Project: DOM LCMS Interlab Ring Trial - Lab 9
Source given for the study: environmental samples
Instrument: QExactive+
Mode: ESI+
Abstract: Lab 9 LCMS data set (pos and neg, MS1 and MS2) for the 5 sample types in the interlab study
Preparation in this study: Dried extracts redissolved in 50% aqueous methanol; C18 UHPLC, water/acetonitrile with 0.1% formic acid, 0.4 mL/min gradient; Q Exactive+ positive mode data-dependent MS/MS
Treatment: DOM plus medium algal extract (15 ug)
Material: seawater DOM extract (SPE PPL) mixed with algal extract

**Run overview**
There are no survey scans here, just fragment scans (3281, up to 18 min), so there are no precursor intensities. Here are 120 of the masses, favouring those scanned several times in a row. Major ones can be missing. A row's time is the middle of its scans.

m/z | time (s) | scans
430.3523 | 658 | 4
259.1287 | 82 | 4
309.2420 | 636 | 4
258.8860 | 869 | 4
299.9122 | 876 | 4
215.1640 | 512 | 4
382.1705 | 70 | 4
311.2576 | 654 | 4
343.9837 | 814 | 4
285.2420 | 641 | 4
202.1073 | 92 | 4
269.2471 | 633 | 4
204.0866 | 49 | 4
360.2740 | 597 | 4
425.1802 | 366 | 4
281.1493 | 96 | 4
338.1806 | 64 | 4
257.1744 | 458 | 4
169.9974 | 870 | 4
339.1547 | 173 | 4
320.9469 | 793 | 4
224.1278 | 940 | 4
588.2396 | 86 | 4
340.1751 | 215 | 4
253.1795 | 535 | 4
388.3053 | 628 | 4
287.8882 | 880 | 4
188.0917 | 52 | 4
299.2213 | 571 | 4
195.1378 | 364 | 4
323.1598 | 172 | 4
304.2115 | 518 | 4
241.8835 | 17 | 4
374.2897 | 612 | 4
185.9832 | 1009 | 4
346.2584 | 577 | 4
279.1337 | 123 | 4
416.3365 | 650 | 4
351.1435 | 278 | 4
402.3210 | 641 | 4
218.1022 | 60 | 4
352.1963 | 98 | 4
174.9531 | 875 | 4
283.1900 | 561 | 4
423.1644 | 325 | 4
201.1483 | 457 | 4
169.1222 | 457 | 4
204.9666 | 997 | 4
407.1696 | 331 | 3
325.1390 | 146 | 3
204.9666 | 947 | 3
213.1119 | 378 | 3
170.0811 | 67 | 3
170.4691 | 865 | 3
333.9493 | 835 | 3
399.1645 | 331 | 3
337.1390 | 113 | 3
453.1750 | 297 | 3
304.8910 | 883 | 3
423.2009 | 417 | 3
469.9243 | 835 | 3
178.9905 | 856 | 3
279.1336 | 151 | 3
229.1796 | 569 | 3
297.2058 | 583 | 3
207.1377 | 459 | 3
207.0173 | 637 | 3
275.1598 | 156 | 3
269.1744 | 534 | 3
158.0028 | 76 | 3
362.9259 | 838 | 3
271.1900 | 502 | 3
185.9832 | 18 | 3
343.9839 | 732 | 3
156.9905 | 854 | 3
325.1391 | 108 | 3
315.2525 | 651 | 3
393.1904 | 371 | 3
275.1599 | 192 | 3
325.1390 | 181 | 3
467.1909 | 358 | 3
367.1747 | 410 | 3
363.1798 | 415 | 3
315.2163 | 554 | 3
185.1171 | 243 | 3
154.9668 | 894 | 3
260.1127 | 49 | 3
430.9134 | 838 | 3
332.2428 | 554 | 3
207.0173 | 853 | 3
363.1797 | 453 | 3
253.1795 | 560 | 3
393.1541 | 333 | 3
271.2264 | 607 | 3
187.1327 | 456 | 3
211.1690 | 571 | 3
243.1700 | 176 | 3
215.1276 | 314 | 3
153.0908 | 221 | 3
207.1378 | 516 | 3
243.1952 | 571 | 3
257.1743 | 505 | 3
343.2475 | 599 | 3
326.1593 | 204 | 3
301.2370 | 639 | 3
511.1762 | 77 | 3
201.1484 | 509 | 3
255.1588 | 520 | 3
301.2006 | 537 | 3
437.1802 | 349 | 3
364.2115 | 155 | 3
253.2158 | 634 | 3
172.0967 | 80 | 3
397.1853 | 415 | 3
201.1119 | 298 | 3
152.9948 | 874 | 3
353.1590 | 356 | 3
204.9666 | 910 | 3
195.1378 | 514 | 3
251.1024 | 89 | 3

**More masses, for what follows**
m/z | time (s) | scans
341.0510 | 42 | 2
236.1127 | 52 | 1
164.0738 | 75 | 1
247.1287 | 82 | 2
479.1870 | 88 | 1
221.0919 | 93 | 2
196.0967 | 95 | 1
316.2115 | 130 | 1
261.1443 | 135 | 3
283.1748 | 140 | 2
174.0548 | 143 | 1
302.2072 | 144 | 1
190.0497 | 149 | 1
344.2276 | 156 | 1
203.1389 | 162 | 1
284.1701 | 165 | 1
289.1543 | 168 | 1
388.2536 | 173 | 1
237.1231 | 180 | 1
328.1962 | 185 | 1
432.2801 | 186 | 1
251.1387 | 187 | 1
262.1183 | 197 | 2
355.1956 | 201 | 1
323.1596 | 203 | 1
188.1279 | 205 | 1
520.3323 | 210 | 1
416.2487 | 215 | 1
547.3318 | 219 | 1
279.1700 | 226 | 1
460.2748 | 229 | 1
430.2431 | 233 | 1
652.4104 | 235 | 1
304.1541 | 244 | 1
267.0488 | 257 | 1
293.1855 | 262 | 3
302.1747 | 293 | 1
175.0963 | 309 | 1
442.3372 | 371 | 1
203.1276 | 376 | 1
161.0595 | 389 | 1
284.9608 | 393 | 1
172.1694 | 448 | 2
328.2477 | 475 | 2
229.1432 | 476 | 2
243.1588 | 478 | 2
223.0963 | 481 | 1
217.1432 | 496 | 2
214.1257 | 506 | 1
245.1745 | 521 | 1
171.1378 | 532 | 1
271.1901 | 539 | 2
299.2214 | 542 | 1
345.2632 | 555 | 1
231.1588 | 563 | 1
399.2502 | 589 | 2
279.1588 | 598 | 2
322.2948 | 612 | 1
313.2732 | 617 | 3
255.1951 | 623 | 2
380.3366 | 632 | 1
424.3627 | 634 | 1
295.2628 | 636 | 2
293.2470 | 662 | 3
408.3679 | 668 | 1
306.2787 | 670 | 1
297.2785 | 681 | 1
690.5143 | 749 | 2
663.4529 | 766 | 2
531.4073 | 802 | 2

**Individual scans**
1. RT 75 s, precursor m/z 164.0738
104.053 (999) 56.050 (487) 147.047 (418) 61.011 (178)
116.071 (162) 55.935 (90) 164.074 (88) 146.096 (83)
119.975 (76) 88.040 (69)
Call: Neutral formula C6H13NO2S ([M+H]+); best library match Methionine methyl ester, SMILES COC(=O)C(N)CCSC.
Assigned peaks: 164.074 C6H14NO2S+ precursor; 147.047 C6H11O2S+ (loss of NH3); 116.071 C5H10NO2+ (loss of CH4S); 104.053 C4H10NS+ (loss of C2H4O2); 88.040 C3H6NO2+ (loss of C3H8S); 61.011 C2H5S+; 56.050 C3H6N+

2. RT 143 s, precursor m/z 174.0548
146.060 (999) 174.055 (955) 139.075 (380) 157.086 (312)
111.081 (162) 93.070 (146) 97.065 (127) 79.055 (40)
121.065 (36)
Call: Tentatively 2-quinolinecarboxylic acid, O=C(O)c1ccc2ccccc2n1 or a related isomer (C10H7NO2, [M+H]+).

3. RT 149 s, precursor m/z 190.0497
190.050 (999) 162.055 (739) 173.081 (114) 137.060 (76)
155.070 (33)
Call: [M+H]+ of C10H7NO3; best candidate, uncertain: Kynurenic acid, O=C(O)c1cc(=O)c2ccccc2[nH]1.
Candidates for C10H7NO3 [M+H]+, with the chance of each: Kynurenic acid, O=C(O)c1cc(=O)c2ccccc2[nH]1, p=0.63; 8-hydroxy-2-quinolinecarboxylic acid, O=C(O)c1ccc2cccc(O)c2n1, p=0.06; none of these, p=0.31
Assigned peaks: 190.050 C10H8NO3+ precursor; 162.055 C9H8NO2+ (loss of CO)

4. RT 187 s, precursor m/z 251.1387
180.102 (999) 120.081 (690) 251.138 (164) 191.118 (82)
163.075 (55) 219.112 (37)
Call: Tentatively COC(=O)C(Cc1ccccc1)NC(=O)C(C)N or a related isomer (C13H18N2O3, [M+H]+). Class: Carboxylic acids and derivatives.
Assigned peaks: 251.138 C13H19N2O3+ precursor; 191.118 C11H15N2O+ (loss of C2H4O2); 180.102 C10H14NO2+ (loss of C3H5NO); 163.075 C10H11O2+ (loss of C3H8N2O); 120.081 C8H10N+

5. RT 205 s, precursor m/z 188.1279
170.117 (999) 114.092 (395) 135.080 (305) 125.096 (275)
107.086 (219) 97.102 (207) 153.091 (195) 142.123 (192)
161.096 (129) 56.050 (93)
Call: [M+H]+ of C9H17NO3; best candidate, uncertain: 9-amino-9-oxononanoic acid, NC(=O)CCCCCCCC(=O)O. Class: Fatty Acyls.
Candidates for C9H17NO3 [M+H]+, with the chance of each: 9-amino-9-oxononanoic acid, NC(=O)CCCCCCCC(=O)O, p=0.50; 8-amino-7-oxononanoic acid, CC(N)C(=O)CCCCCC(=O)O, p=0.07; 8-amino-2-methyl-8-oxooctanoic acid, CC(CCCCCC(N)=O)C(=O)O, p=0.05; none of these, p=0.38
Assigned peaks: 170.117 C9H16NO2+ (loss of H2O); 153.091 C9H13O2+ (loss of H2O + NH3); 142.123 C8H16NO+ (loss of CH2O2); 135.080 C9H11O+ (loss of 2 H2O + NH3); 125.096 C8H13O+ (loss of CH5NO2); 114.092 C6H12NO+ (loss of C3H6O2); 107.086 C8H11+; 97.102 C7H13+ (loss of C2H5NO3); 56.050 C3H6N+

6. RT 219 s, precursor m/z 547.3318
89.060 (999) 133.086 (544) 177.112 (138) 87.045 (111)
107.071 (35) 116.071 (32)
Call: [M+H]+ of C24H50O13, probably dodecaethylene glycol, OCCOCCOCCOCCOCCOCCOCCOCCOCCOCCOCCOCCO.
Candidates for C24H50O13 [M+H]+, with the chance of each: dodecaethylene glycol, OCCOCCOCCOCCOCCOCCOCCOCCOCCOCCOCCOCCO, p=0.83; none of these, p=0.17
Assigned peaks: 177.112 C8H17O4+; 133.086 C6H13O3+; 89.060 C4H9O2+; 87.045 C4H7O2+

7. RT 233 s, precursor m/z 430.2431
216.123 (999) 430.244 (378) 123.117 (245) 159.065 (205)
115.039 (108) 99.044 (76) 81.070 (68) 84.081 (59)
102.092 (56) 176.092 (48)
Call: [M+H]+ of C21H35NO8, probably COC(=O)CCC(=O)OCCN1C(C)(C)CC(OC(=O)CCC(=O)OC)CC1(C)C.
Candidates for C21H35NO8 [M+H]+, with the chance of each: COC(=O)CCC(=O)OCCN1C(C)(C)CC(OC(=O)CCC(=O)OC)CC1(C)C, p=0.76; none of these, p=0.24
Assigned peaks: 430.244 C21H36NO8+ precursor; 216.123 C10H18NO4+; 176.092 C7H14NO4+; 159.065 C7H11O4+; 123.117 C9H15+; 115.039 C5H7O3+; 102.092 C5H12NO+; 99.044 C5H7O2+; 84.081 C5H10N+ tetrahydropyridinium (piperidine type); 81.070 C6H9+

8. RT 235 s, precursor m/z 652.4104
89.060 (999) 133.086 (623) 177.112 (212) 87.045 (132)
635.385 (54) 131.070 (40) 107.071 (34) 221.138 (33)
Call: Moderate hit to HO-PEG14-OH, OCCOCCOCCOCCOCCOCCOCCOCCOCCOCCOCCOCCOCCOCCO; C28H58O15 as [M+NH4]+. The formula is firmer than the structure.
Assigned peaks: 635.385 C28H59O15+ (loss of NH3); 221.138 C10H21O5+; 177.112 C8H17O4+; 133.086 C6H13O3+; 131.070 C6H11O3+; 89.060 C4H9O2+; 87.045 C4H7O2+

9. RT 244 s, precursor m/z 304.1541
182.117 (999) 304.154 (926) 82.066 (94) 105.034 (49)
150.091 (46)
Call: Neutral formula C17H21NO4 ([M+H]+); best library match Cocaine, SMILES c1cccc(C(=O)OC2CC3CCC(C2C(=O)OC)N3C)c1.
Assigned peaks: 304.154 C17H22NO4+ precursor; 182.117 C10H16NO2+; 150.091 C9H12NO+; 105.034 C7H5O+ benzoyl; 82.066 C5H8N+

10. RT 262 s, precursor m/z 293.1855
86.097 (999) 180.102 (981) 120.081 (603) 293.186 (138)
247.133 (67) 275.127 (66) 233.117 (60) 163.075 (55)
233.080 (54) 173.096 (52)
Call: Tentatively COC(=O)C(Cc1ccccc1)NC(=O)C(N)CC(C)C or a related isomer (C16H24N2O3, [M+H]+).
Candidates for C16H24N2O3 [M+H]+, with the chance of each: COC(=O)C(Cc1ccccc1)NC(=O)C(N)CC(C)C, p=0.39; none of these, p=0.61
Assigned peaks: 293.186 C16H25N2O3+ precursor; 247.133 C15H19O3+ (loss of CH6N2); 233.117 C14H17O3+ (loss of C2H8N2); 180.102 C10H14NO2+; 173.096 C12H13O+; 163.075 C10H11O2+; 120.081 C8H10N+; 86.097 C5H12N+

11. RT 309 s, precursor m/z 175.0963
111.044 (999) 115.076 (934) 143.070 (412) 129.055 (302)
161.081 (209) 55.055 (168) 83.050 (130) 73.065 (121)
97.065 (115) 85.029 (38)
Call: [M+H]+ of C8H14O4, probably Dimethyl adipate, COC(=O)CCCCC(=O)OC. Class: Fatty Acyls.
Candidates for C8H14O4 [M+H]+, with the chance of each: Dimethyl adipate, COC(=O)CCCCC(=O)OC, p=0.76; none of these, p=0.24
Assigned peaks: 161.081 C7H13O4+ (loss of CH2); 143.070 C7H11O3+ (loss of CH4O); 129.055 C6H9O3+ (loss of C2H6O); 115.076 C6H11O2+ (loss of C2H4O2); 111.044 C6H7O2+; 97.065 C6H9O+ (loss of C2H6O3); 83.050 C5H7O+ (loss of C3H8O3); 73.065 C4H9O+; 55.055 C4H7+

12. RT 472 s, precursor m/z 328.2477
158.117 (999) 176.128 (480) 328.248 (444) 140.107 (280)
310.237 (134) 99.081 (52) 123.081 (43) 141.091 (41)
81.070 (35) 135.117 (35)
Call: Likely CC(C)CC1NC(=O)CCCCCCCC(C)OC(=O)CC1O or a close isomer (C18H33NO4, [M+H]+).
Candidates for C18H33NO4 [M+H]+, with the chance of each: CC(C)CC1NC(=O)CCCCCCCC(C)OC(=O)CC1O, p=0.22; none of these, p=0.78
Assigned peaks: 328.248 C18H34NO4+ precursor; 176.128 C8H18NO3+; 158.117 C8H16NO2+; 141.091 C8H13O2+; 140.107 C8H14NO+; 123.081 C8H11O+; 99.081 C6H11O+

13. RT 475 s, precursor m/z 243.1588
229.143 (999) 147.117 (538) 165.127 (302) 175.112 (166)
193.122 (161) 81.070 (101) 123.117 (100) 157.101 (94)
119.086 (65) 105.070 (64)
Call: A weak lead: FA 12:2;O2 methyl ester, C13H22O4, [M+H]+.
Assigned peaks: 229.143 C12H21O4+ (loss of CH2); 193.122 C12H17O2+; 175.112 C12H15O+; 165.127 C11H17O+ (loss of C2H6O3); 157.101 C12H13+; 147.117 C11H15+; 123.117 C9H15+; 119.086 C9H11+; 105.070 C8H9+; 81.070 C6H9+

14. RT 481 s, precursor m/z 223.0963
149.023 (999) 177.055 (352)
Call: Tentatively Diethyl phthalate, CCOC(=O)c1ccccc1C(=O)OCC or a related isomer (C12H14O4, [M+H]+).
Candidates for C12H14O4 [M+H]+, with the chance of each: Diethyl phthalate, CCOC(=O)c1ccccc1C(=O)OCC, p=0.45; none of these, p=0.55
Assigned peaks: 177.055 C10H9O3+ (loss of C2H6O); 149.023 C8H5O3+ (loss of C4H10O)

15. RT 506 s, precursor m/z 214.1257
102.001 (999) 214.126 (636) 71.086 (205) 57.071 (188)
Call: [M+H]+ of C11H19NOS: Octhilinone, CCCCCCCCn1sccc1=O.
Candidates for C11H19NOS [M+H]+, with the chance of each: Octhilinone, CCCCCCCCn1sccc1=O, p=0.97; none of these, p=0.03
Assigned peaks: 214.126 C11H20NOS+ precursor; 102.001 C3H4NOS+; 71.086 C5H11+; 57.071 C4H9+

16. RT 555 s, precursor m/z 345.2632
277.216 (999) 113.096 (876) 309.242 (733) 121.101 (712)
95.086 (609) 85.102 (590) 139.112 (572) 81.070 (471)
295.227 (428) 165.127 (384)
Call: A weak lead: FA 18:1;O3 methyl ester, C19H36O5, [M+H]+.
Assigned peaks: 309.242 C19H33O3+ (loss of 2 H2O); 295.227 C18H31O3+; 277.216 C18H29O2+; 165.127 C11H17O+; 139.112 C9H15O+; 121.101 C9H13+; 113.096 C7H13O+; 95.086 C7H11+; 85.102 C6H13+; 81.070 C6H9+

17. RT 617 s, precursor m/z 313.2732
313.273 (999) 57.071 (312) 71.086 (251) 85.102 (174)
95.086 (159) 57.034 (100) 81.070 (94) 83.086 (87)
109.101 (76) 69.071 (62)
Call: Likely the lipid MG 16:0 (C19H38O4, [M+H-H2O]+).
Assigned peaks: 313.273 C19H37O3+ precursor; 109.101 C8H13+; 95.086 C7H11+; 85.102 C6H13+; 83.086 C6H11+; 81.070 C6H9+; 71.086 C5H11+; 69.071 C5H9+; 57.071 C4H9+; 57.034 C3H5O+

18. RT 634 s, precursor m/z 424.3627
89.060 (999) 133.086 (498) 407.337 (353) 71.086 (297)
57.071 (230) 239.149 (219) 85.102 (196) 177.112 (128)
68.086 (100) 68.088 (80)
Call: Likely Laureth-5, CCCCCCCCCCCCOCCOCCOCCOCCOCCO or a close isomer (C22H46O6, [M+NH4]+).
Assigned peaks: 407.337 C22H47O6+ (loss of NH3); 239.149 C10H23O6+; 85.102 C6H13+; 71.086 C5H11+; 57.071 C4H9+

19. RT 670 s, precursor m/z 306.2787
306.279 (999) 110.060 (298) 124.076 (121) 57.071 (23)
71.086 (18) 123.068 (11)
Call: Tentatively 4-(tetradecylamino)phenol, CCCCCCCCCCCCCCNc1ccc(O)cc1 or a related isomer (C20H35NO, [M+H]+). Class: Organonitrogen compounds.
Assigned peaks: 306.279 C20H36NO+ precursor; 124.076 C7H10NO+; 110.060 C6H8NO+; 71.086 C5H11+; 57.071 C4H9+

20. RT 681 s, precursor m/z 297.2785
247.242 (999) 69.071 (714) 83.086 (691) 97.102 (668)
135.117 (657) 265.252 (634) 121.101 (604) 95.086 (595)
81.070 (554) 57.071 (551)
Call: A weak lead: FA 18:1 methyl ester, C19H36O2, [M+H]+.
Assigned peaks: 265.252 C18H33O+ (loss of CH4O); 247.242 C18H31+; 135.117 C10H15+; 121.101 C9H13+; 97.102 C7H13+; 95.086 C7H11+; 83.086 C6H11+; 81.070 C6H9+; 69.071 C5H9+; 57.071 C4H9+

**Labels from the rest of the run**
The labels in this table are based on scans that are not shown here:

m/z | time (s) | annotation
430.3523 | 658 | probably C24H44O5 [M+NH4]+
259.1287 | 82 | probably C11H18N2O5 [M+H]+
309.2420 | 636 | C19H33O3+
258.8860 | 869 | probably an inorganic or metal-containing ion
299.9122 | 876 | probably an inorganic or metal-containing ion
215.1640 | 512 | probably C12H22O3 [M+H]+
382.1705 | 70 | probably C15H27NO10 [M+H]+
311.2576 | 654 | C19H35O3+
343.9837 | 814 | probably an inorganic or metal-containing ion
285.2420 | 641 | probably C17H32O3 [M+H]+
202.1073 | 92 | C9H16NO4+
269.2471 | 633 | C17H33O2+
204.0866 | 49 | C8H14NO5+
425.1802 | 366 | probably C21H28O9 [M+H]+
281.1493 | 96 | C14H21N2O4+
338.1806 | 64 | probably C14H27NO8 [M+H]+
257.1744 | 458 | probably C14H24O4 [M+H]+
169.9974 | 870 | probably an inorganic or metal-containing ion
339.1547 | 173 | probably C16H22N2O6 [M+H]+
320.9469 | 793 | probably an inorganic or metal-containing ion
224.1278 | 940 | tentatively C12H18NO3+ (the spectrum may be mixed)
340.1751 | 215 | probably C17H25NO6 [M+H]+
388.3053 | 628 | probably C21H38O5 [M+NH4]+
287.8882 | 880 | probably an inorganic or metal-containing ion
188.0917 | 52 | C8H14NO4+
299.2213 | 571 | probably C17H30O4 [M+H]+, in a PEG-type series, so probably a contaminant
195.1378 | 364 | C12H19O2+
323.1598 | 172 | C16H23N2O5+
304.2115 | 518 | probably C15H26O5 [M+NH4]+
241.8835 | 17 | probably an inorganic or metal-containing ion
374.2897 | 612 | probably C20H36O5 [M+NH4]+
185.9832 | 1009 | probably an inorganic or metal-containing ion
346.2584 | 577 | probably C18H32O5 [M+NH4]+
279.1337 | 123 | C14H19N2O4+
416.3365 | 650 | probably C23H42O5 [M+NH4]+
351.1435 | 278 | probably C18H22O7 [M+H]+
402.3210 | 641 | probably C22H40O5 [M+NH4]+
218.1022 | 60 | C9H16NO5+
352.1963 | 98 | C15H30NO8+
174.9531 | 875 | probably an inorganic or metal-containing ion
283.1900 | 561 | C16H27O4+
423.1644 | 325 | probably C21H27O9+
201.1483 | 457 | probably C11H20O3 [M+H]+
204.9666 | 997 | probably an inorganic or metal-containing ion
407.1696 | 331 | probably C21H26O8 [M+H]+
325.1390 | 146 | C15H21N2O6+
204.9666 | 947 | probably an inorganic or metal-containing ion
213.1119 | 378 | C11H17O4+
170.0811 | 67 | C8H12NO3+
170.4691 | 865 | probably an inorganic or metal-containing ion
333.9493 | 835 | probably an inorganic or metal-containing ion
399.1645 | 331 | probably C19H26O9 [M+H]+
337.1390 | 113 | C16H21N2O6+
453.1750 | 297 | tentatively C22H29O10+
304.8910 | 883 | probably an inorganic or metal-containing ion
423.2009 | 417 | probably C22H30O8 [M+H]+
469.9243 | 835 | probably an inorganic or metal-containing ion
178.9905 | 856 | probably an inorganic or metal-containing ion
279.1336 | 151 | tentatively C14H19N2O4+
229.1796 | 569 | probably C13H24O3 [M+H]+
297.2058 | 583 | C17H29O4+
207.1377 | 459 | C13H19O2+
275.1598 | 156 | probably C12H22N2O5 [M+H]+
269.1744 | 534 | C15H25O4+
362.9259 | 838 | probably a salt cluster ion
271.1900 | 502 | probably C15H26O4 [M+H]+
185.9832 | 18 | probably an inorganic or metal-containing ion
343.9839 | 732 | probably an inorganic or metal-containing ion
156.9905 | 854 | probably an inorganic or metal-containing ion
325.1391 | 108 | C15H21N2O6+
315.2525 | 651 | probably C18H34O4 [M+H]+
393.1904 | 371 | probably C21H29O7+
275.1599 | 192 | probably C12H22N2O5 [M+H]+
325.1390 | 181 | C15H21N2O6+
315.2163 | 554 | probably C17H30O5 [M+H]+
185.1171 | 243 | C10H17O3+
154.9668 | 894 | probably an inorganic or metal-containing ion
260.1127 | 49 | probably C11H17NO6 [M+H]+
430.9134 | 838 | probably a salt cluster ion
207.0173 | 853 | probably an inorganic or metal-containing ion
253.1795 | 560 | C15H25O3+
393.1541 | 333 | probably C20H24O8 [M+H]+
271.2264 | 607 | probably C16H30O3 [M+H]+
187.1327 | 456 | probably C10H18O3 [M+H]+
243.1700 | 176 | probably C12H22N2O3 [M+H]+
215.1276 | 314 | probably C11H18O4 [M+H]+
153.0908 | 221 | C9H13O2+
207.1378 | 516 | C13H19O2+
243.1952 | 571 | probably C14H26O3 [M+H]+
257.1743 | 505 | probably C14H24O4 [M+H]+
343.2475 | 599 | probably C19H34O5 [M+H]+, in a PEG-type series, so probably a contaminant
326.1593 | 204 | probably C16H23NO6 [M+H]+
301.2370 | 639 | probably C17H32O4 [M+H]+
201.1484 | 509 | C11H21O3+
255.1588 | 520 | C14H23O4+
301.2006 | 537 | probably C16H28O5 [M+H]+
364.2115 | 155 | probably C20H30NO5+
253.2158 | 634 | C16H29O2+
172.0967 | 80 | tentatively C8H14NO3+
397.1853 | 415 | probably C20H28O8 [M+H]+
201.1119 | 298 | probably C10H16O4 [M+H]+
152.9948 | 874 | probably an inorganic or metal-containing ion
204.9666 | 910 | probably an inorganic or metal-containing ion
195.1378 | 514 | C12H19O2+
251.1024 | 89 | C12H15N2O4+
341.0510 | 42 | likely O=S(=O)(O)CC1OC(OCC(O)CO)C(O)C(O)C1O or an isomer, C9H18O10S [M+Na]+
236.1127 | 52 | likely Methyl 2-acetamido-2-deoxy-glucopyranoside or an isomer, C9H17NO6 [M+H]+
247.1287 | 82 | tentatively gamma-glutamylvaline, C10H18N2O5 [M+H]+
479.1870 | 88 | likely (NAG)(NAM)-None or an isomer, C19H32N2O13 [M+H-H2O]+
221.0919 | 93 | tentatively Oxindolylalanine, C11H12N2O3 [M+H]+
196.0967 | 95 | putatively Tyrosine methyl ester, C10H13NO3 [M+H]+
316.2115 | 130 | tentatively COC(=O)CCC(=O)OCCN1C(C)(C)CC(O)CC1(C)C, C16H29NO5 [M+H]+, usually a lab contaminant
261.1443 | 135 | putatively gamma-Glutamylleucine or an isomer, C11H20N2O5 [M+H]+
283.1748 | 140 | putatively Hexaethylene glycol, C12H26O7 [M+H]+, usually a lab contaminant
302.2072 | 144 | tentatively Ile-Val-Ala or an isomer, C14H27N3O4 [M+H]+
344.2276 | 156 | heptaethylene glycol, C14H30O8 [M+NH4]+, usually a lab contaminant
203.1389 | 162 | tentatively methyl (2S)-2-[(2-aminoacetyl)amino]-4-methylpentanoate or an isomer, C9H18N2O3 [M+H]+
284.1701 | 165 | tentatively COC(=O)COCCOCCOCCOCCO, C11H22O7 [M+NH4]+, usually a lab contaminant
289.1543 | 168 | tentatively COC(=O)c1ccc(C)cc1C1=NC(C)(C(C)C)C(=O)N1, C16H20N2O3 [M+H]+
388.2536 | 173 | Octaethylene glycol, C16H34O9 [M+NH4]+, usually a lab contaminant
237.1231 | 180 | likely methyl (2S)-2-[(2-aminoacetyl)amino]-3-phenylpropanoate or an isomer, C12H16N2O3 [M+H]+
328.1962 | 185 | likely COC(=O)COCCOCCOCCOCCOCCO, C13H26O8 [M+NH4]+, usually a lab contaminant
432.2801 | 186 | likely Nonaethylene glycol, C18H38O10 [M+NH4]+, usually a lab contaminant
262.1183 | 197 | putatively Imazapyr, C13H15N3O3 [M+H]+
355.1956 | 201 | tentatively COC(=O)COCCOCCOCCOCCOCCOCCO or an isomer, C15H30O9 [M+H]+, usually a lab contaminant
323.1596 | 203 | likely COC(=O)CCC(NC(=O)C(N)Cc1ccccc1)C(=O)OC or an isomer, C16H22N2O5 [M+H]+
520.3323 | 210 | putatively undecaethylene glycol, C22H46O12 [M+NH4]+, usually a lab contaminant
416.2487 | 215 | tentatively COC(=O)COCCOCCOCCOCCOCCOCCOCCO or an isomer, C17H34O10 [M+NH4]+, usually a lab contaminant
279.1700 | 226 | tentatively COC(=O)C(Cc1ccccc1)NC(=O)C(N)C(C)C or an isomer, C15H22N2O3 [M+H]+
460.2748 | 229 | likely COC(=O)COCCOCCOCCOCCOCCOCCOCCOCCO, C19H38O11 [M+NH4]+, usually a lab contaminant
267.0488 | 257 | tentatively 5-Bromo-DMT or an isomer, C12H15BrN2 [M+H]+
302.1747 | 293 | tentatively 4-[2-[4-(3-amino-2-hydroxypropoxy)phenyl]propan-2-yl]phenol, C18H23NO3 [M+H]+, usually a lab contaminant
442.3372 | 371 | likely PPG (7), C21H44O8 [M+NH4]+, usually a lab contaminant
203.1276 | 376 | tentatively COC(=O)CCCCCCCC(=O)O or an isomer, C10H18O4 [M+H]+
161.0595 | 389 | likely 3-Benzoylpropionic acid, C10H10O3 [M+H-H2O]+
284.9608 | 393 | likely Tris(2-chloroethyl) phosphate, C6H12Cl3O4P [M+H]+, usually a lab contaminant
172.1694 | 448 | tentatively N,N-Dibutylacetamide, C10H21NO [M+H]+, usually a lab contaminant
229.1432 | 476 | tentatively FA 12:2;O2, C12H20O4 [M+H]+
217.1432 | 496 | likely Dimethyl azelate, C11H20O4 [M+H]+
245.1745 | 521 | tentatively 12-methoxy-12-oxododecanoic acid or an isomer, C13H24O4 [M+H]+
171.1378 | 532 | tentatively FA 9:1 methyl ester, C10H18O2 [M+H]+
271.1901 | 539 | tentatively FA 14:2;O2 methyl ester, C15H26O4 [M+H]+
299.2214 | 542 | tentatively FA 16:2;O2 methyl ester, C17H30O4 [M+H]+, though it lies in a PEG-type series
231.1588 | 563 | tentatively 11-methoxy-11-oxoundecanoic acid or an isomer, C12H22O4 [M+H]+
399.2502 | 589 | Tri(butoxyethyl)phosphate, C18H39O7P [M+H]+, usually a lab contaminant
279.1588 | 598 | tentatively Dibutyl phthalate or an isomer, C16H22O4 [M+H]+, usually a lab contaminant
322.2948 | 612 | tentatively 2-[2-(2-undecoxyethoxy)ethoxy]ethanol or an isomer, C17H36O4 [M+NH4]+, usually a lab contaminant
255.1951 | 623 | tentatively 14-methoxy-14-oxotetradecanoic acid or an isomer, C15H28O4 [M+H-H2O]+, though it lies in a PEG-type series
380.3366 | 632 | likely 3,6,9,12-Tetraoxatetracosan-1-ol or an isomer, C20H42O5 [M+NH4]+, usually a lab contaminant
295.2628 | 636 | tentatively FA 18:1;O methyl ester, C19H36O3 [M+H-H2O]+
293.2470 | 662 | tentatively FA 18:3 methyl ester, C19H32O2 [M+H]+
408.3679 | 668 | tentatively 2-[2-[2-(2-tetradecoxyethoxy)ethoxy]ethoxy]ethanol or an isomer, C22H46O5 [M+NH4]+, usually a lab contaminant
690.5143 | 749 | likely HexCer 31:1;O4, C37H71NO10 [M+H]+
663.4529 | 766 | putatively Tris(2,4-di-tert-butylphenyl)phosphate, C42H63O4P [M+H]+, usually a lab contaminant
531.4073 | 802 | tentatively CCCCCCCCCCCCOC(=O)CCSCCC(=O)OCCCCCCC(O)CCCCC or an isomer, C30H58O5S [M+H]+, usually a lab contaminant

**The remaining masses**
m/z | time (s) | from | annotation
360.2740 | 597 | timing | probably [M+NH4]+ of the molecule that gives 343.2475 (C19H34O5), in a PEG-type series, so probably a contaminant
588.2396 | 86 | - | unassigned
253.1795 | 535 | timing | probably [M+H-H2O]+ of the molecule that gives 271.1901 (tentatively FA 14:2;O2 methyl ester)
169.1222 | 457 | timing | probably [M+H-H2O]+ of the molecule that gives 187.1327 (C10H18O3)
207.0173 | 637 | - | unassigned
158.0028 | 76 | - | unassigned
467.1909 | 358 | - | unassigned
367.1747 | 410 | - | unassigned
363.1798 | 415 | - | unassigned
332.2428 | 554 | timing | probably [M+NH4]+ of the molecule that gives 315.2163 (C17H30O5)
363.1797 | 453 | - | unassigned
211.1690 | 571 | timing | probably [M+H-H2O]+ of the molecule that gives 229.1796 (C13H24O3)
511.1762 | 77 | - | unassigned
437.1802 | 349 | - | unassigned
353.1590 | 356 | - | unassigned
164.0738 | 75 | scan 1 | putatively Methionine methyl ester, C6H13NO2S [M+H]+
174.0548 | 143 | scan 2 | tentatively 2-quinolinecarboxylic acid or an isomer, C10H7NO2 [M+H]+
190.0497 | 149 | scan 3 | tentatively Kynurenic acid, C10H7NO3 [M+H]+
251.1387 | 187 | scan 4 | tentatively COC(=O)C(Cc1ccccc1)NC(=O)C(C)N or an isomer, C13H18N2O3 [M+H]+
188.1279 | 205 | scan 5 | tentatively 9-amino-9-oxononanoic acid, C9H17NO3 [M+H]+
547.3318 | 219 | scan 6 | likely dodecaethylene glycol, C24H50O13 [M+H]+, usually a lab contaminant
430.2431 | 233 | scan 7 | likely COC(=O)CCC(=O)OCCN1C(C)(C)CC(OC(=O)CCC(=O)OC)CC1(C)C, C21H35NO8 [M+H]+, usually a lab contaminant
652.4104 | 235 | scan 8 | tentatively HO-PEG14-OH or an isomer, C28H58O15 [M+NH4]+, usually a lab contaminant
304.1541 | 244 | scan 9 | putatively Cocaine, C17H21NO4 [M+H]+
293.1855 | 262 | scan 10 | tentatively COC(=O)C(Cc1ccccc1)NC(=O)C(N)CC(C)C or an isomer, C16H24N2O3 [M+H]+
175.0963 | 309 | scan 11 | likely Dimethyl adipate, C8H14O4 [M+H]+, usually a lab contaminant
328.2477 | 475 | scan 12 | likely CC(C)CC1NC(=O)CCCCCCCC(C)OC(=O)CC1O or an isomer, C18H33NO4 [M+H]+
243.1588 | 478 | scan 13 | tentatively FA 12:2;O2 methyl ester, C13H22O4 [M+H]+
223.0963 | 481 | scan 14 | tentatively Diethyl phthalate or an isomer, C12H14O4 [M+H]+, usually a lab contaminant
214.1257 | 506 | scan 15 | Octhilinone, C11H19NOS [M+H]+, usually a lab contaminant
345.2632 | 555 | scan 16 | tentatively FA 18:1;O3 methyl ester, C19H36O5 [M+H]+
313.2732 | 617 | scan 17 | likely MG 16:0, C19H38O4 [M+H-H2O]+
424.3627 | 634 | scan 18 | likely Laureth-5 or an isomer, C22H46O6 [M+NH4]+, usually a lab contaminant
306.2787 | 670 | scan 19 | tentatively 4-(tetradecylamino)phenol or an isomer, C20H35NO [M+H]+
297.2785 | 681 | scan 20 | tentatively FA 18:1 methyl ester, C19H36O2 [M+H]+

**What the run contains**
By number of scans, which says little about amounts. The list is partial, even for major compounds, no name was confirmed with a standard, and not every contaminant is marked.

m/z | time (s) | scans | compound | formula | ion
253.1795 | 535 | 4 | tentatively FA 14:2;O2 methyl ester | C15H26O4 | probably [M+H-H2O]+
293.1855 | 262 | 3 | tentatively COC(=O)C(Cc1ccccc1)NC(=O)C(N)CC(C)C or an isomer | C16H24N2O3 | [M+H]+
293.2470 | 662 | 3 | tentatively FA 18:3 methyl ester | C19H32O2 | [M+H]+
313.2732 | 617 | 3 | likely MG 16:0 | C19H38O4 | [M+H-H2O]+
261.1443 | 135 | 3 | putatively gamma-Glutamylleucine or an isomer | C11H20N2O5 | [M+H]+
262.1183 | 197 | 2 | putatively Imazapyr | C13H15N3O3 | [M+H]+
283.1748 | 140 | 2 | putatively Hexaethylene glycol, usually a lab contaminant | C12H26O7 | [M+H]+
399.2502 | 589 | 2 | Tri(butoxyethyl)phosphate, usually a lab contaminant | C18H39O7P | [M+H]+
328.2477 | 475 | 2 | likely CC(C)CC1NC(=O)CCCCCCCC(C)OC(=O)CC1O or an isomer | C18H33NO4 | [M+H]+
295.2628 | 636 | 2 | tentatively FA 18:1;O methyl ester | C19H36O3 | [M+H-H2O]+
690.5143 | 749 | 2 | likely HexCer 31:1;O4 | C37H71NO10 | [M+H]+
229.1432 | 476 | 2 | tentatively FA 12:2;O2 | C12H20O4 | [M+H]+
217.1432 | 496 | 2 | likely Dimethyl azelate | C11H20O4 | [M+H]+
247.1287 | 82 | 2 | tentatively gamma-glutamylvaline | C10H18N2O5 | [M+H]+
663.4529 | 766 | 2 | putatively Tris(2,4-di-tert-butylphenyl)phosphate, usually a lab contaminant | C42H63O4P | [M+H]+
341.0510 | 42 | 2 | likely O=S(=O)(O)CC1OC(OCC(O)CO)C(O)C(O)C1O or an isomer | C9H18O10S | [M+Na]+
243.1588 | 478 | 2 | tentatively FA 12:2;O2 methyl ester | C13H22O4 | [M+H]+
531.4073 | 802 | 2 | tentatively CCCCCCCCCCCCOC(=O)CCSCCC(=O)OCCCCCCC(O)CCCCC or an isomer, usually a lab contaminant | C30H58O5S | [M+H]+
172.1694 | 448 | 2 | tentatively N,N-Dibutylacetamide, usually a lab contaminant | C10H21NO | [M+H]+
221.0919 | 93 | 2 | tentatively Oxindolylalanine | C11H12N2O3 | [M+H]+
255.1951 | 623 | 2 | tentatively 14-methoxy-14-oxotetradecanoic acid or an isomer | C15H28O4 | [M+H-H2O]+
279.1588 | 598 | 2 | tentatively Dibutyl phthalate or an isomer, usually a lab contaminant | C16H22O4 | [M+H]+
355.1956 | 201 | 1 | tentatively COC(=O)COCCOCCOCCOCCOCCOCCO or an isomer, usually a lab contaminant | C15H30O9 | [M+H]+
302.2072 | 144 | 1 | tentatively Ile-Val-Ala or an isomer | C14H27N3O4 | [M+H]+
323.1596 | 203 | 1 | likely COC(=O)CCC(NC(=O)C(N)Cc1ccccc1)C(=O)OC or an isomer | C16H22N2O5 | [M+H]+
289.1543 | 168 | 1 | tentatively COC(=O)c1ccc(C)cc1C1=NC(C)(C(C)C)C(=O)N1 | C16H20N2O3 | [M+H]+
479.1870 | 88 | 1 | likely (NAG)(NAM)-None or an isomer | C19H32N2O13 | [M+H-H2O]+
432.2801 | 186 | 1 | likely Nonaethylene glycol, usually a lab contaminant | C18H38O10 | [M+NH4]+
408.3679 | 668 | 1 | tentatively 2-[2-[2-(2-tetradecoxyethoxy)ethoxy]ethoxy]ethanol or an isomer, usually a lab contaminant | C22H46O5 | [M+NH4]+
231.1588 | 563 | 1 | tentatively 11-methoxy-11-oxoundecanoic acid or an isomer | C12H22O4 | [M+H]+
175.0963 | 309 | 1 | likely Dimethyl adipate, usually a lab contaminant | C8H14O4 | [M+H]+
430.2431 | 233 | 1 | likely COC(=O)CCC(=O)OCCN1C(C)(C)CC(OC(=O)CCC(=O)OC)CC1(C)C, usually a lab contaminant | C21H35NO8 | [M+H]+
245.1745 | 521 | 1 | tentatively 12-methoxy-12-oxododecanoic acid or an isomer | C13H24O4 | [M+H]+
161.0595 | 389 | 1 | likely 3-Benzoylpropionic acid | C10H10O3 | [M+H-H2O]+
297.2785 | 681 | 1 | tentatively FA 18:1 methyl ester | C19H36O2 | [M+H]+
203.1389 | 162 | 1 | tentatively methyl (2S)-2-[(2-aminoacetyl)amino]-4-methylpentanoate or an isomer | C9H18N2O3 | [M+H]+
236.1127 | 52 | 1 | likely Methyl 2-acetamido-2-deoxy-glucopyranoside or an isomer | C9H17NO6 | [M+H]+
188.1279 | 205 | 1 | tentatively 9-amino-9-oxononanoic acid | C9H17NO3 | [M+H]+
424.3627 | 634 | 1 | likely Laureth-5 or an isomer, usually a lab contaminant | C22H46O6 | [M+NH4]+
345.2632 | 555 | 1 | tentatively FA 18:1;O3 methyl ester | C19H36O5 | [M+H]+
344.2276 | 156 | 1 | heptaethylene glycol, usually a lab contaminant | C14H30O8 | [M+NH4]+
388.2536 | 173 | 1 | Octaethylene glycol, usually a lab contaminant | C16H34O9 | [M+NH4]+
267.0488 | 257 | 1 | tentatively 5-Bromo-DMT or an isomer | C12H15BrN2 | [M+H]+
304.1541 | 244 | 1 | putatively Cocaine | C17H21NO4 | [M+H]+
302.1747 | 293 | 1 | tentatively 4-[2-[4-(3-amino-2-hydroxypropoxy)phenyl]propan-2-yl]phenol, usually a lab contaminant | C18H23NO3 | [M+H]+
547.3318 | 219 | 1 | likely dodecaethylene glycol, usually a lab contaminant | C24H50O13 | [M+H]+
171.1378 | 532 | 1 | tentatively FA 9:1 methyl ester | C10H18O2 | [M+H]+
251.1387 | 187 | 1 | tentatively COC(=O)C(Cc1ccccc1)NC(=O)C(C)N or an isomer | C13H18N2O3 | [M+H]+
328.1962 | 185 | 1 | likely COC(=O)COCCOCCOCCOCCOCCO, usually a lab contaminant | C13H26O8 | [M+NH4]+
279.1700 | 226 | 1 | tentatively COC(=O)C(Cc1ccccc1)NC(=O)C(N)C(C)C or an isomer | C15H22N2O3 | [M+H]+
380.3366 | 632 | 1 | likely 3,6,9,12-Tetraoxatetracosan-1-ol or an isomer, usually a lab contaminant | C20H42O5 | [M+NH4]+
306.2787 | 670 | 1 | tentatively 4-(tetradecylamino)phenol or an isomer | C20H35NO | [M+H]+
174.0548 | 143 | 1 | tentatively 2-quinolinecarboxylic acid or an isomer | C10H7NO2 | [M+H]+
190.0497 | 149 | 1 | tentatively Kynurenic acid | C10H7NO3 | [M+H]+
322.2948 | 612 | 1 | tentatively 2-[2-(2-undecoxyethoxy)ethoxy]ethanol or an isomer, usually a lab contaminant | C17H36O4 | [M+NH4]+
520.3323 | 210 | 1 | putatively undecaethylene glycol, usually a lab contaminant | C22H46O12 | [M+NH4]+
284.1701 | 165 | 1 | tentatively COC(=O)COCCOCCOCCOCCO, usually a lab contaminant | C11H22O7 | [M+NH4]+
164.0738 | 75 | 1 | putatively Methionine methyl ester | C6H13NO2S | [M+H]+
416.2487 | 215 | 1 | tentatively COC(=O)COCCOCCOCCOCCOCCOCCOCCO or an isomer, usually a lab contaminant | C17H34O10 | [M+NH4]+
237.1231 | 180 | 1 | likely methyl (2S)-2-[(2-aminoacetyl)amino]-3-phenylpropanoate or an isomer | C12H16N2O3 | [M+H]+
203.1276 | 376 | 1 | tentatively COC(=O)CCCCCCCC(=O)O or an isomer | C10H18O4 | [M+H]+
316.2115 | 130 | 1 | tentatively COC(=O)CCC(=O)OCCN1C(C)(C)CC(O)CC1(C)C, usually a lab contaminant | C16H29NO5 | [M+H]+
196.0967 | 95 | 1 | putatively Tyrosine methyl ester | C10H13NO3 | [M+H]+
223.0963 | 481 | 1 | tentatively Diethyl phthalate or an isomer, usually a lab contaminant | C12H14O4 | [M+H]+
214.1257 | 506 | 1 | Octhilinone, usually a lab contaminant | C11H19NOS | [M+H]+
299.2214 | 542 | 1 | tentatively FA 16:2;O2 methyl ester | C17H30O4 | [M+H]+
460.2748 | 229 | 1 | likely COC(=O)COCCOCCOCCOCCOCCOCCOCCOCCO, usually a lab contaminant | C19H38O11 | [M+NH4]+
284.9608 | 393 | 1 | likely Tris(2-chloroethyl) phosphate, usually a lab contaminant | C6H12Cl3O4P | [M+H]+
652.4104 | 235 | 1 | tentatively HO-PEG14-OH or an isomer, usually a lab contaminant | C28H58O15 | [M+NH4]+
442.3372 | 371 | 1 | likely PPG (7), usually a lab contaminant | C21H44O8 | [M+NH4]+